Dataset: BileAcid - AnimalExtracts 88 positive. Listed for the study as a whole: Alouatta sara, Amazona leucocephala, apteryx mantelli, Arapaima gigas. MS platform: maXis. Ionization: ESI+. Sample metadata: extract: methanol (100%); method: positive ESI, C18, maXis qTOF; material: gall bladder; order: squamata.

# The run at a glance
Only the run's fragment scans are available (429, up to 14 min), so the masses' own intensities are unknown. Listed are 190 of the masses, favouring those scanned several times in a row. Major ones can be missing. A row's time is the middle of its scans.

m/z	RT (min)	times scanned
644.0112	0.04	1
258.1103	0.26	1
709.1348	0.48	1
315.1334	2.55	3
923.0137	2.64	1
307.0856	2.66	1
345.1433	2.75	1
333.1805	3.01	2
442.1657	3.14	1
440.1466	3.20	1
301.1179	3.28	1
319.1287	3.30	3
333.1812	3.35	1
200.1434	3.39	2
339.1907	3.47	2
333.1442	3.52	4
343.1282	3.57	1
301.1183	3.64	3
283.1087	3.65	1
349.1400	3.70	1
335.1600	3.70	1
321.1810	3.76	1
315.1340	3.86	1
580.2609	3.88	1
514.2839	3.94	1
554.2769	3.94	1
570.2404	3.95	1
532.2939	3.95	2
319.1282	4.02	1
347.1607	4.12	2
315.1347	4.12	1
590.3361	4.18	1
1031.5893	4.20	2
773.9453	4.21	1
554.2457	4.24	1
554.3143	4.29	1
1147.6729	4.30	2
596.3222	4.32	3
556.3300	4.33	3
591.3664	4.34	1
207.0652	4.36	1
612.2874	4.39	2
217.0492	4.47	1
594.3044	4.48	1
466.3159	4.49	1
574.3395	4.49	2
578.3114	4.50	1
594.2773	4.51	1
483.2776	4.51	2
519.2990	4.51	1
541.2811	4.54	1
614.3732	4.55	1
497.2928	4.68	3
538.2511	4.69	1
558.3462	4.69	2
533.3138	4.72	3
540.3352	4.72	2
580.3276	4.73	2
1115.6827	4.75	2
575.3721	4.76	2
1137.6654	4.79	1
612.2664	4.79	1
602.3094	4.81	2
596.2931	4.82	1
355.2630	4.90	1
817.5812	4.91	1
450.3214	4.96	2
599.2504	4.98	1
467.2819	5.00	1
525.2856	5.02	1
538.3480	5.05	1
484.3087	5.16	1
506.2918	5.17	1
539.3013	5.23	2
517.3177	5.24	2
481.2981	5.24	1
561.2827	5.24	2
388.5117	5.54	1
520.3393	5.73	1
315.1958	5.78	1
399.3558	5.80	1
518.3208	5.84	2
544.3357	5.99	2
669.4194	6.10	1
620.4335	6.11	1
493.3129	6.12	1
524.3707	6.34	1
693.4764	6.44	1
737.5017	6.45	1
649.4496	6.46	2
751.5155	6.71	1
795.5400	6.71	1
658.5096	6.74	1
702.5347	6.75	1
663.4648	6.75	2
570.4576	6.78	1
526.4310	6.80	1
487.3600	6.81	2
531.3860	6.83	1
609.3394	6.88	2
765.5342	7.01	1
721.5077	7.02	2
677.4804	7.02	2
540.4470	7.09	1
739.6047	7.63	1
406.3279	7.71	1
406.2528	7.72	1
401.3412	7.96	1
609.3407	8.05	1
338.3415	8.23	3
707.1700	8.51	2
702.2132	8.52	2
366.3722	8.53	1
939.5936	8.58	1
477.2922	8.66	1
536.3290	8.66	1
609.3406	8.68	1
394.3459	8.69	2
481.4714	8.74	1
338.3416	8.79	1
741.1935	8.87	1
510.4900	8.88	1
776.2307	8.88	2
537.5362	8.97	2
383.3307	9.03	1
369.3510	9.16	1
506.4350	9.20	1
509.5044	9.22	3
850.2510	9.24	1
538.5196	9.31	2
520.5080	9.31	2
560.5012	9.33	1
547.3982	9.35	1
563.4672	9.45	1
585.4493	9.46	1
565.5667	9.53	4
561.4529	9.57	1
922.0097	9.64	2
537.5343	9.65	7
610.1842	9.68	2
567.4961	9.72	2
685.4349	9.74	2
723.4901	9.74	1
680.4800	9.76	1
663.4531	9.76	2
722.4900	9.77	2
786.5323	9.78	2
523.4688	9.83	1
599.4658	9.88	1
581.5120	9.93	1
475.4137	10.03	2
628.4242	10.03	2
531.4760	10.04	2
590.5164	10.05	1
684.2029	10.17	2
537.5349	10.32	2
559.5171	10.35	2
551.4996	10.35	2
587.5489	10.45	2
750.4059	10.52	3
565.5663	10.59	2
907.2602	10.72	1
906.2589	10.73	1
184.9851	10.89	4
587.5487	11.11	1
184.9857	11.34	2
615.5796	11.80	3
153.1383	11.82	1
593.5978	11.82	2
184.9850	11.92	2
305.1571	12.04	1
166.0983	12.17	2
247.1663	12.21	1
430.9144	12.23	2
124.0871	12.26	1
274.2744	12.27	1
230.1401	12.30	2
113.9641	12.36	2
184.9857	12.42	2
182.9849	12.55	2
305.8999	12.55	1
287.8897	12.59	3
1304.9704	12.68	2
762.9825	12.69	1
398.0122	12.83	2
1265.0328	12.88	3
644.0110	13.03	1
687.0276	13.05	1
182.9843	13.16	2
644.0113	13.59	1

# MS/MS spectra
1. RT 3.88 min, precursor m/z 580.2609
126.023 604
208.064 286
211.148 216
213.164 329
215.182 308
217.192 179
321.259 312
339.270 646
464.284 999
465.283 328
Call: [M+H]+ of C26H45NO9S2; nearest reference CC(CCC(=O)NCCS(=O)(=O)O)C1CCC2C3CCC4CC(OS(=O)(=O)O)CCC4(C)C3CC(O)C12C, or a close isomer. The spectrum does not separate it from CC(CCC(=O)NCCS(=O)(=O)O)C1CCC2C3C(O)CC4CC(OS(=O)(=O)O)CCC4(C)C3CCC12C.
Assigned peaks: 126.023 C2H8NO3S+ | 208.064 C7H14NO4S+ | 211.148 C16H19+ | 213.164 C16H21+ | 215.182 C13H27S+ | 339.270 C24H35O+ | 465.283 C26H41O7+

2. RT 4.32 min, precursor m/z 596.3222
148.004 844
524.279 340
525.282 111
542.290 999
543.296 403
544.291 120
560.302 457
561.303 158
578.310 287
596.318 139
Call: [M+Na]+ of C29H51NO8S; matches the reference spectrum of CC(CCC(O)C(C)C(=O)NCCS(=O)(=O)O)C1CCC2C3C(O)CC4CC(O)CCC4(C)C3CC(O)C12C. No standard was run, so an isomer is possible.
Assigned peaks: 148.004 C2H7NNaO3S+ | 544.291 C25H47NNaO8S+ loss of C4H4 | 578.310 C29H49NNaO7S+ loss of H2O | 596.318 C29H51NNaO8S+ (precursor)

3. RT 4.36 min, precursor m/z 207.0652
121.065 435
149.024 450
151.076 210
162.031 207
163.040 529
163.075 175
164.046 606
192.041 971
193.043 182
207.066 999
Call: Tentative: Citropten (C11H10O4, [M+H]+), COc1cc(OC)c2ccc(=O)oc2c1, or a close isomer. Belongs to Phenylpropanoids and polyketides > Coumarins and derivatives.
Assigned peaks: 121.065 C8H9O+ loss of C3H2O3 | 151.076 C9H11O2+ loss of C2O2 | 162.031 C9H6O3+• | 163.040 C9H7O3+ loss of C2H4O | 163.075 C10H11O2+ loss of CO2 | 164.046 C9H8O3+• | 192.041 C10H8O4+• | 207.066 C11H11O4+ (precursor)

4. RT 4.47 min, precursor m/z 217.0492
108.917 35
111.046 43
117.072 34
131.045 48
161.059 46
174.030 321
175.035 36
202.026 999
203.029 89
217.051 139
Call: Likely Bergapten, COc1c2ccoc2cc2oc(=O)ccc12 or a close isomer (C12H8O4, [M+H]+). Likely class: Coumarins and derivatives.
Assigned peaks: 161.059 C10H9O2+ loss of C2O2 | 174.030 C10H6O3+• | 202.026 C11H6O4+• | 217.051 C12H9O4+ (precursor)
Ranked candidates for C12H8O4 [M+H]+: Bergapten, COc1c2ccoc2cc2oc(=O)ccc12 0.45 | methoxsalen, COc1c2occc2cc2ccc(=O)oc12 0.06 | 4-methoxyfuro[2,3-f]chromen-7-one, COc1cc2oc(=O)ccc2c2occc12 0.06 | other 0.43

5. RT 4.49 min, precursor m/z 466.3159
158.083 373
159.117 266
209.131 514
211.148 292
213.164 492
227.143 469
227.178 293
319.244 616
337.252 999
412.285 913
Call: C26H43NO6, seen as [M+H]+. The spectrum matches glycocholic acid, CC(CCC(=O)NCC(=O)O)C1CCC2C3C(O)CC4CC(O)CCC4(C)C3CC(O)C12C (MSI level 2). Class: Lipids and lipid-like molecules / Steroids and steroid derivatives.
Assigned peaks: 159.117 C12H15+ | 209.131 C16H17+ | 211.148 C16H19+ | 213.164 C16H21+ | 227.143 C16H19O+ | 227.178 C17H23+ | 337.252 C24H33O+ | 412.285 C26H38NO3+ loss of 3 H2O

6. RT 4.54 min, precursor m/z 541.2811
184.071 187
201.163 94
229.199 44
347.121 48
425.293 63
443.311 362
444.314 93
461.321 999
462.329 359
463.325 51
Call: Likely CC(CCC(CCO)OS(=O)(=O)O)C1CCC2C3C(O)CC4CC(O)CCC4(C)C3CC(O)C12C or a close isomer (C26H46O8S, [M+Na]+). Likely class: Steroids and steroid derivatives.
Assigned peaks: 229.199 C14H29S+ | 443.311 C26H44NaO4+ loss of H2O4S | 461.321 C26H46NaO5+ loss of SO3

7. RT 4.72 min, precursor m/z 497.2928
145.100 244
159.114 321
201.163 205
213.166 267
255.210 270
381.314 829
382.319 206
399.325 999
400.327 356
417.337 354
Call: 5b-Cyprinol sulfate, CC(CCCC(CO)COS(=O)(=O)O)C1CCC2C3C(O)CC4CC(O)CCC4(C)C3CC(O)C12C or a close isomer (C27H48O8S, [M+H-2H2O]+). Likely class: Steroids and steroid derivatives.
Assigned peaks: 145.100 C11H13+ | 255.210 C19H27+ | 399.325 C27H43O2+ loss of H2O4S | 417.337 C27H45O3+ loss of SO3
Ranked candidates for C27H48O8S [M+H-2H2O]+: CC(CCCC(C)(O)COS(=O)(=O)O)C1CCC2C3C(O)CC4CC(O)CCC4(C)C3CC(O)C12C 0.07 | 5b-Cyprinol sulfate, CC(CCCC(CO)COS(=O)(=O)O)C1CCC2C3C(O)CC4CC(O)CCC4(C)C3CC(O)C12C 0.07 | other 0.86

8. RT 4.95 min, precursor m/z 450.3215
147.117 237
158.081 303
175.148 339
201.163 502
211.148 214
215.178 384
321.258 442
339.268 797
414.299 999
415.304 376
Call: [M+H]+ of C26H43NO5, probably Glycoursodeoxycholic acid, CC(CCC(=O)NCC(=O)O)C1CCC2C3C(O)CC4CC(O)CCC4(C)C3CCC12C. Likely class: Steroids and steroid derivatives.
Assigned peaks: 147.117 C11H15+ | 158.081 C7H12NO3+ | 175.148 C13H19+ | 201.163 C15H21+ | 211.148 C16H19+ | 215.178 C16H23+ | 321.258 C24H33+ | 339.268 C24H35O+ | 414.299 C26H40NO3+ loss of 2 H2O
Ranked candidates for C26H43NO5 [M+H]+: Glycoursodeoxycholic acid, CC(CCC(=O)NCC(=O)O)C1CCC2C3C(O)CC4CC(O)CCC4(C)C3CCC12C 0.83 | glycodeoxycholic acid, CC(CCC(=O)NCC(=O)O)C1CCC2C3CCC4CC(O)CCC4(C)C3CC(O)C12C 0.03 | other 0.14

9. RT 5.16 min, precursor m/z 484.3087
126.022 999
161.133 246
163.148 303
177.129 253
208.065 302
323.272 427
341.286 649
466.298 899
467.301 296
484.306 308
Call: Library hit: Taurolithocholic acid; C26H45NO5S; [M+H]+; CC12CCC(O)CC1CCC1C2CCC2(C)C(C(C)CCC(=O)NCCS(=O)(=O)O)CCC12. Ambiguous: CC(CCC(=O)NCCS(=O)(=O)O)C1CCC2C3CCC4CCCCC4(C)C3CC(O)C12C fits too. (Lipids and lipid-like molecules / Steroids and steroid derivatives).
Assigned peaks: 126.022 C2H8NO3S+ | 163.148 C12H19+ | 323.272 C24H35+ | 341.286 C21H41OS+ loss of C5H5NO4 | 466.298 C26H44NO4S+ loss of H2O | 484.306 C26H46NO5S+ (precursor)

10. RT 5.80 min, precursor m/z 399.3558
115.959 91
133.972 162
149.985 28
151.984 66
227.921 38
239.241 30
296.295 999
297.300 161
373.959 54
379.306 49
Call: Likely pendecamaine, CCCCCCCCCCCCCCCC(=O)NCCC[N+](C)(C)CC(=O)[O-] or a close isomer (C23H46N2O3, [M+H]+). Likely class: Carboxylic acids and derivatives.
Assigned peaks: 296.295 C19H38NO+ loss of C4H9NO2

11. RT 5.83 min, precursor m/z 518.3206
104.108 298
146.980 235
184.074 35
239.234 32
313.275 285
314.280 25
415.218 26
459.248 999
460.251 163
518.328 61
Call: [M+Na]+ of LPC 16:0, C24H50NO7P.
Assigned peaks: 104.108 C5H14NO+ | 313.275 C19H37O3+ | 459.248 C21H41NaO7P+ loss of C3H9N

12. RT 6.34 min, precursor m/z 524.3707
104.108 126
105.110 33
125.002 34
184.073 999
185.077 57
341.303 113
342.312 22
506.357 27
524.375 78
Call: Lipid: LPC 18:0 (C26H54NO7P, [M+H]+).
Assigned peaks: 104.108 C5H14NO+ | 184.073 C5H15NO4P+ | 341.303 C21H41O3+ loss of C5H14NO4P | 524.375 C26H55NO7P+ (precursor)

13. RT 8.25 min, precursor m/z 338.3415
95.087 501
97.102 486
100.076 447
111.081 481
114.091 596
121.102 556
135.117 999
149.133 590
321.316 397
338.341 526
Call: [M+H]+ of FA 22:1 amide, C22H43NO; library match, given at the level the spectrum supports. Class: fatty acid amide.
Assigned peaks: 97.102 C7H13+ | 100.076 C5H10NO+ | 114.091 C6H12NO+ | 121.102 C9H13+ | 135.117 C10H15+ | 149.133 C11H17+ | 321.316 C22H41O+ loss of NH3 | 338.341 C22H44NO+ (precursor)

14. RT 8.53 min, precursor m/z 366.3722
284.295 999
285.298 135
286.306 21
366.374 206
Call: Likely N-cyclohexyloctadecanamide, CCCCCCCCCCCCCCCCCC(=O)NC1CCCCC1 or a close isomer (C24H47NO, [M+H]+). Likely class: Fatty Acyls.
Assigned peaks: 284.295 C18H38NO+ loss of C6H10 | 366.374 C24H48NO+ (precursor)

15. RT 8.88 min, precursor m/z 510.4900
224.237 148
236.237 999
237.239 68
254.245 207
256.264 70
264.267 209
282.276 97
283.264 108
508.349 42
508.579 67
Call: Probably Cer 32:1;O2, C32H63NO3, as [M+H]+.
Assigned peaks: 224.237 C15H30N+ | 236.237 C16H30N+ | 256.264 C16H34NO+ | 264.267 C18H34N+ | 283.264 C18H35O2+

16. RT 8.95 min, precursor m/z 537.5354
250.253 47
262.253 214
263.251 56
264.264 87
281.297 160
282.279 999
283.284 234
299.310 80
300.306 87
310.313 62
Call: [M+H]+ of C34H68N2O2; a weak lead is N-[2-(hexadecanoylamino)ethyl]hexadecanamide, CCCCCCCCCCCCCCCC(=O)NCCNC(=O)CCCCCCCCCCCCCCC or something close to it. Likely class: Fatty Acyls. This scan alone may not settle the call.
Assigned peaks: 250.253 C17H32N+ | 262.253 C18H32N+ | 282.279 C18H36NO+

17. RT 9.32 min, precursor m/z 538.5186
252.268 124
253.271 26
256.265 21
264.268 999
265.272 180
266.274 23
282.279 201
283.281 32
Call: ceramide; Cer 18:1;O2/16:0; C34H67NO3; [M+H]+. Double-bond positions are not determined.
Assigned peaks: 252.268 C17H34N+ | 264.268 C18H34N+ | 282.279 C18H36NO+

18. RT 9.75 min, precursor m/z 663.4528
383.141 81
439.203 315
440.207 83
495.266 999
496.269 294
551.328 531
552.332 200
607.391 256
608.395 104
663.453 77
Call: Putatively Tris(2,4-di-tert-butylphenyl)phosphate (C42H63O4P, [M+H]+): CC(C)(C)c1ccc(OP(=O)(Oc2ccc(C(C)(C)C)cc2C(C)(C)C)Oc2ccc(C(C)(C)C)cc2C(C)(C)C)c(C(C)(C)C)c1. Compound class: Organic acids and derivatives / Organic phosphoric acids and derivatives.
Assigned peaks: 383.141 C22H24O4P+ | 439.203 C26H32O4P+ | 495.266 C30H40O4P+ loss of C12H24 | 551.328 C34H48O4P+ loss of C8H16 | 607.391 C38H56O4P+ loss of C4H8 | 663.453 C42H64O4P+ (precursor)

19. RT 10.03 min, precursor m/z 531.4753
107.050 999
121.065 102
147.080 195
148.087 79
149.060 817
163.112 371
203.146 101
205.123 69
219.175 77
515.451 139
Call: Likely Irganox 1076, CCCCCCCCCCCCCCCCCCOC(=O)CCc1cc(C(C)(C)C)c(O)c(C(C)(C)C)c1 or a close isomer (C35H62O3, [M+H]+). Likely class: Fatty Acyls.
Assigned peaks: 107.050 C7H7O+ | 121.065 C8H9O+ | 147.080 C10H11O+ | 149.060 C9H9O2+ | 163.112 C11H15O+ | 205.123 C13H17O2+ | 219.175 C15H23O+

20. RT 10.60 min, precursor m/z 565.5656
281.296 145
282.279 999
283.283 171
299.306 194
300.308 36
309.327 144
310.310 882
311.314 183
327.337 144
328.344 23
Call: Likely N-[2-(hexadecanoylamino)ethyl]octadecanamide, CCCCCCCCCCCCCCCCCC(=O)NCCNC(=O)CCCCCCCCCCCCCCC or a close isomer (C36H72N2O2, [M+H]+). Likely class: Fatty Acyls.
Assigned peaks: 281.296 C18H37N2+ | 282.279 C18H36NO+ | 299.306 C18H39N2O+ | 309.327 C20H41N2+ | 310.310 C20H40NO+ | 327.337 C20H43N2O+

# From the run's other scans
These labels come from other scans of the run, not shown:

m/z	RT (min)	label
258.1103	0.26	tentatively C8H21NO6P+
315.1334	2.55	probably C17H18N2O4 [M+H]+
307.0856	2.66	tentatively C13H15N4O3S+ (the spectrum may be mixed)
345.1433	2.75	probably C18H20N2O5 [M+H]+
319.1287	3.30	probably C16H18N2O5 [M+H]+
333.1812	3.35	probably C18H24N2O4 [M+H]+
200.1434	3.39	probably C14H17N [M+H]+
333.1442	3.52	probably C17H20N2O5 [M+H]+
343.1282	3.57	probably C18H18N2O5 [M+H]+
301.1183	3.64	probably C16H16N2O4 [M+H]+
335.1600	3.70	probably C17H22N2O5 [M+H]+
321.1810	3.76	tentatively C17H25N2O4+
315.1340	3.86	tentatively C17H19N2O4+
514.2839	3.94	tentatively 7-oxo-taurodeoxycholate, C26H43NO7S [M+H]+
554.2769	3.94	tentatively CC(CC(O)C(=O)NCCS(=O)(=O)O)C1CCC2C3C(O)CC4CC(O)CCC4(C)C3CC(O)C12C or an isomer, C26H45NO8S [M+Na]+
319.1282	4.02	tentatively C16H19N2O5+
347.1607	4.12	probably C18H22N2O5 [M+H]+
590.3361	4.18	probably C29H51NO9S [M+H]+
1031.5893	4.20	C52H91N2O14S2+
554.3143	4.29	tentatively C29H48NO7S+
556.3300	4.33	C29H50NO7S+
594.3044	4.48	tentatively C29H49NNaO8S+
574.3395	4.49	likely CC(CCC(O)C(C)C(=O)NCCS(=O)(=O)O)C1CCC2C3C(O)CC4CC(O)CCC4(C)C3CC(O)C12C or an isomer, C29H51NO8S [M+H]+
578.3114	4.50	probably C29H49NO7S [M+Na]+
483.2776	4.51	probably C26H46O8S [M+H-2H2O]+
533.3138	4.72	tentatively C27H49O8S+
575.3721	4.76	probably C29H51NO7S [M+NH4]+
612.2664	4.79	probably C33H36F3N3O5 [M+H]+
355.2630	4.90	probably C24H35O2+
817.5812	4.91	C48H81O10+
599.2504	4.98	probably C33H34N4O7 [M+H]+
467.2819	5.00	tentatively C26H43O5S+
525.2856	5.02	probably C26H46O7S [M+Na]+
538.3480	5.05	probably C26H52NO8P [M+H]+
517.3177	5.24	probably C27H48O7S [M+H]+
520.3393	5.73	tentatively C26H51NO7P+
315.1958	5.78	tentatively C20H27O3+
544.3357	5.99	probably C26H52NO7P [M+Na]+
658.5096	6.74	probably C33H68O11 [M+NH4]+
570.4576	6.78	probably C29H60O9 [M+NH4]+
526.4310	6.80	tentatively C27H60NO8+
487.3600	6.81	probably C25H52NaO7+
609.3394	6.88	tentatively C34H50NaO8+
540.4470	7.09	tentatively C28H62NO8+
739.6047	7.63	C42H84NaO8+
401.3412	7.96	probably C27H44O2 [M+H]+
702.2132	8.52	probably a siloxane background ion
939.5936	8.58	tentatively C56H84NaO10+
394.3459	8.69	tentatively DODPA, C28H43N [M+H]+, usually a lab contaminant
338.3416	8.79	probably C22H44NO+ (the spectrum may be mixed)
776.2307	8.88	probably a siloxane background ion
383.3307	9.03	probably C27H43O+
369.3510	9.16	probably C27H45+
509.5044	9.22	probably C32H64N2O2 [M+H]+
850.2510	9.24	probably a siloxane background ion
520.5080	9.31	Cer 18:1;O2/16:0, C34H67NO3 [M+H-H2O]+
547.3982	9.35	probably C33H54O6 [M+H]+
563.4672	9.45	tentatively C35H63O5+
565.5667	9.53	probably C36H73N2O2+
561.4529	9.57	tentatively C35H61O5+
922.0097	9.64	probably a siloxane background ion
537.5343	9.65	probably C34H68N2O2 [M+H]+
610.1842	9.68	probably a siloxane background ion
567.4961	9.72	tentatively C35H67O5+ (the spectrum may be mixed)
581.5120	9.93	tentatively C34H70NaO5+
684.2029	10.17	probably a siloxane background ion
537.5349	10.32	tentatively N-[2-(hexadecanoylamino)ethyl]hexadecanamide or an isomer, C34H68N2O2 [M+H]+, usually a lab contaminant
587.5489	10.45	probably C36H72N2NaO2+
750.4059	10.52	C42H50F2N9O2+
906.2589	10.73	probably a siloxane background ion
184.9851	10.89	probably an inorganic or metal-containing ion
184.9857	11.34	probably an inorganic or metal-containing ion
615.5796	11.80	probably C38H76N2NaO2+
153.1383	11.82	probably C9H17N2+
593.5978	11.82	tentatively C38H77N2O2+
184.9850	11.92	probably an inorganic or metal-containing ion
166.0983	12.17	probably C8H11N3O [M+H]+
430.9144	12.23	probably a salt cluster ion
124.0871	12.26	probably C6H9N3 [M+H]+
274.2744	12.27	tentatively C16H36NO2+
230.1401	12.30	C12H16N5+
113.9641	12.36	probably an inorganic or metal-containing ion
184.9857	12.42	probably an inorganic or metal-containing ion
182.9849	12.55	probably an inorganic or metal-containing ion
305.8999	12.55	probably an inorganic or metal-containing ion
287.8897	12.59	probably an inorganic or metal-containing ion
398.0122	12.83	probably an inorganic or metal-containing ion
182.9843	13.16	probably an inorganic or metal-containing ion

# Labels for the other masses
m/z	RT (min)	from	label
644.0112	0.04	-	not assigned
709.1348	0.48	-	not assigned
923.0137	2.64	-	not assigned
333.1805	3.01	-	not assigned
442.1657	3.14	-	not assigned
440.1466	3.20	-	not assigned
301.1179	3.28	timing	probably [M+H-H2O]+ of the molecule that gives 319.1287 (C16H18N2O5)
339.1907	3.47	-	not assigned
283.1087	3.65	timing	probably [M+H-H2O]+ of the molecule that gives 301.1183 (C16H16N2O4)
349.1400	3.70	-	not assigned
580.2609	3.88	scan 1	tentatively CC(CCC(=O)NCCS(=O)(=O)O)C1CCC2C3CCC4CC(OS(=O)(=O)O)CCC4(C)C3CC(O)C12C or an isomer, C26H45NO9S2 [M+H]+
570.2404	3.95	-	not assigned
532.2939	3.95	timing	probably [M+H]+ of the molecule that gives 554.2769 (C26H45NO8S)
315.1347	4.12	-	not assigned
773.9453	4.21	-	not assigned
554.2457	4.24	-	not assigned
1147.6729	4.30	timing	probably [2M+H]+ of the molecule that gives 596.3222 (C29H51NO8S)
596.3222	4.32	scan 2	putatively CC(CCC(O)C(C)C(=O)NCCS(=O)(=O)O)C1CCC2C3C(O)CC4CC(O)CCC4(C)C3CC(O)C12C, C29H51NO8S [M+Na]+
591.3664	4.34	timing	probably [M+NH4]+ of the molecule that gives 596.3222 (C29H51NO8S)
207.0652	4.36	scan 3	tentatively Citropten or an isomer, C11H10O4 [M+H]+
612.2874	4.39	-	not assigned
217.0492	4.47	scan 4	likely Bergapten or an isomer, C12H8O4 [M+H]+
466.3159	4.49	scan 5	putatively glycocholic acid, C26H43NO6 [M+H]+
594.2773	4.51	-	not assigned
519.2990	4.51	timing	probably [M+H]+ of the molecule that gives 541.2811 (C26H46O8S)
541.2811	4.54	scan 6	likely CC(CCC(CCO)OS(=O)(=O)O)C1CCC2C3C(O)CC4CC(O)CCC4(C)C3CC(O)C12C or an isomer, C26H46O8S [M+Na]+
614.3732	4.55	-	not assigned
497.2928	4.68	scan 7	5b-Cyprinol sulfate or an isomer, C27H48O8S [M+H-2H2O]+
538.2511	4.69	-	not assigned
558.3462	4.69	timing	probably [M+H]+ of the molecule that gives 575.3721 (C29H51NO7S)
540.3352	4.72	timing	probably [M+H-H2O]+ of the molecule that gives 575.3721 (C29H51NO7S)
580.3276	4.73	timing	probably [M+Na]+ of the molecule that gives 575.3721 (C29H51NO7S)
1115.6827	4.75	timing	probably [2M+H]+ of the molecule that gives 575.3721 (C29H51NO7S)
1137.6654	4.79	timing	probably [2M+Na]+ of the molecule that gives 575.3721 (C29H51NO7S)
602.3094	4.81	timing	probably [M+2Na-H]+ of the molecule that gives 575.3721 (C29H51NO7S)
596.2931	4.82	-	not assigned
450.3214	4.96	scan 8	likely Glycoursodeoxycholic acid, C26H43NO5 [M+H]+
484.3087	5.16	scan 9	putatively Taurolithocholic acid or an isomer, C26H45NO5S [M+H]+
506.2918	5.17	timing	probably [M+Na]+ of the molecule that gives 484.3087 (putatively Taurolithocholic acid or an isomer)
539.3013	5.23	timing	probably [M+Na]+ of the molecule that gives 517.3177 (C27H48O7S)
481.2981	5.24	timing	probably [M+H-2H2O]+ of the molecule that gives 517.3177 (C27H48O7S)
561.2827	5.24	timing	probably [M+2Na-H]+ of the molecule that gives 517.3177 (C27H48O7S)
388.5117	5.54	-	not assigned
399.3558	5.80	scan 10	likely pendecamaine or an isomer, C23H46N2O3 [M+H]+, usually a lab contaminant
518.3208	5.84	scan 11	LPC 16:0, C24H50NO7P [M+Na]+
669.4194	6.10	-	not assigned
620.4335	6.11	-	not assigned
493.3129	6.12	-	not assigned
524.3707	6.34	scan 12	LPC 18:0, C26H54NO7P [M+H]+
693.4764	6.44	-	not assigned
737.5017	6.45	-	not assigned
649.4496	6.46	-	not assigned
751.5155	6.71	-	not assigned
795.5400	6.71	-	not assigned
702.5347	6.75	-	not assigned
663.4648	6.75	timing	probably [M+Na]+ of the molecule that gives 658.5096 (C33H68O11)
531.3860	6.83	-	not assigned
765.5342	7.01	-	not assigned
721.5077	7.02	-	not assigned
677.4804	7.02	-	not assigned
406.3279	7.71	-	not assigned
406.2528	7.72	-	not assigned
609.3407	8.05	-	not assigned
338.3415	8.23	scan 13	putatively FA 22:1 amide, C22H43NO [M+H]+, usually a lab contaminant
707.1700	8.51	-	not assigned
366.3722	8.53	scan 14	likely N-cyclohexyloctadecanamide or an isomer, C24H47NO [M+H]+, usually a lab contaminant
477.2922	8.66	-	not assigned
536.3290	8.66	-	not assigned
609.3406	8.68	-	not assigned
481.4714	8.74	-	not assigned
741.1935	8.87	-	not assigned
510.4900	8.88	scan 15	likely Cer 32:1;O2, C32H63NO3 [M+H]+
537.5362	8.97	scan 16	tentatively N-[2-(hexadecanoylamino)ethyl]hexadecanamide or an isomer, C34H68N2O2 [M+H]+, usually a lab contaminant
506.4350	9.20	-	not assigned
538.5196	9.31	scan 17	Cer 18:1;O2/16:0, C34H67NO3 [M+H]+
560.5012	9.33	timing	probably [M+Na]+ of the molecule that gives 538.5196 (Cer 18:1;O2/16:0)
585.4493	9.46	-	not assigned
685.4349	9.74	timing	probably [M+Na]+ of the molecule that gives 663.4531 (putatively Tris(2,4-di-tert-butylphenyl)phosphate), usually a lab contaminant
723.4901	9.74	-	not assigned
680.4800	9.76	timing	probably [M+NH4]+ of the molecule that gives 663.4531 (putatively Tris(2,4-di-tert-butylphenyl)phosphate), usually a lab contaminant
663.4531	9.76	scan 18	putatively Tris(2,4-di-tert-butylphenyl)phosphate, C42H63O4P [M+H]+, usually a lab contaminant
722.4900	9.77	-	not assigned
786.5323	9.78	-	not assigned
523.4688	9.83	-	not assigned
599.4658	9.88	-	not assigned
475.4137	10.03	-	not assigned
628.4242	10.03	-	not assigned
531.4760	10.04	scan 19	likely Irganox 1076 or an isomer, C35H62O3 [M+H]+, usually a lab contaminant
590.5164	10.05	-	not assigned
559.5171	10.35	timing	probably [M+Na]+ of the molecule that gives 537.5349 (tentatively N-[2-(hexadecanoylamino)ethyl]hexadecanamide or an isomer), usually a lab contaminant
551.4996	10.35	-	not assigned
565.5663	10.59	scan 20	likely N-[2-(hexadecanoylamino)ethyl]octadecanamide or an isomer, C36H72N2O2 [M+H]+, usually a lab contaminant
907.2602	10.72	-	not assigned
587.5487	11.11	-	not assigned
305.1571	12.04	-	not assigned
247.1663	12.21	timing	probably [2M+H]+ of the molecule that gives 124.0871 (C6H9N3)
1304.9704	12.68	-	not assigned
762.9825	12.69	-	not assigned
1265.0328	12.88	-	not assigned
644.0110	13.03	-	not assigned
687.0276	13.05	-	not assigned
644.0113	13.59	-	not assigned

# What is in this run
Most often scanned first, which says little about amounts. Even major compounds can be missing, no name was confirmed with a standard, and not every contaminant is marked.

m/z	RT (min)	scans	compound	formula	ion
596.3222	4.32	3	putatively CC(CCC(O)C(C)C(=O)NCCS(=O)(=O)O)C1CCC2C3C(O)CC4CC(O)CCC4(C)C3CC(O)C12C	C29H51NO8S	[M+Na]+
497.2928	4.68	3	5b-Cyprinol sulfate or an isomer	C27H48O8S	[M+H-2H2O]+
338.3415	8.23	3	putatively FA 22:1 amide, usually a lab contaminant	C22H43NO	[M+H]+
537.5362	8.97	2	tentatively N-[2-(hexadecanoylamino)ethyl]hexadecanamide or an isomer, usually a lab contaminant	C34H68N2O2	[M+H]+
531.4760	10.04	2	likely Irganox 1076 or an isomer, usually a lab contaminant	C35H62O3	[M+H]+
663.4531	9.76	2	putatively Tris(2,4-di-tert-butylphenyl)phosphate, usually a lab contaminant	C42H63O4P	[M+H]+
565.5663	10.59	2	likely N-[2-(hexadecanoylamino)ethyl]octadecanamide or an isomer, usually a lab contaminant	C36H72N2O2	[M+H]+
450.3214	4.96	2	likely Glycoursodeoxycholic acid	C26H43NO5	[M+H]+
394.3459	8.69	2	tentatively DODPA, usually a lab contaminant	C28H43N	[M+H]+
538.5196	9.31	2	Cer 18:1;O2/16:0	C34H67NO3	[M+H]+
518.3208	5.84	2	LPC 16:0	C24H50NO7P	[M+Na]+
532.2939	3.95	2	tentatively CC(CC(O)C(=O)NCCS(=O)(=O)O)C1CCC2C3C(O)CC4CC(O)CCC4(C)C3CC(O)C12C or an isomer	C26H45NO8S	probably [M+H]+
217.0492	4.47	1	likely Bergapten or an isomer	C12H8O4	[M+H]+
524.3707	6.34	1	LPC 18:0	C26H54NO7P	[M+H]+
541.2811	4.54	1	likely CC(CCC(CCO)OS(=O)(=O)O)C1CCC2C3C(O)CC4CC(O)CCC4(C)C3CC(O)C12C or an isomer	C26H46O8S	[M+Na]+
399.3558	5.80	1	likely pendecamaine or an isomer, usually a lab contaminant	C23H46N2O3	[M+H]+
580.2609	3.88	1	tentatively CC(CCC(=O)NCCS(=O)(=O)O)C1CCC2C3CCC4CC(OS(=O)(=O)O)CCC4(C)C3CC(O)C12C or an isomer	C26H45NO9S2	[M+H]+
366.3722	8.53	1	likely N-cyclohexyloctadecanamide or an isomer, usually a lab contaminant	C24H47NO	[M+H]+
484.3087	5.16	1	putatively Taurolithocholic acid or an isomer	C26H45NO5S	[M+H]+
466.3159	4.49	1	putatively glycocholic acid	C26H43NO6	[M+H]+
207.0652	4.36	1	tentatively Citropten or an isomer	C11H10O4	[M+H]+
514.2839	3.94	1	tentatively 7-oxo-taurodeoxycholate	C26H43NO7S	[M+H]+
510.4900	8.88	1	likely Cer 32:1;O2	C32H63NO3	[M+H]+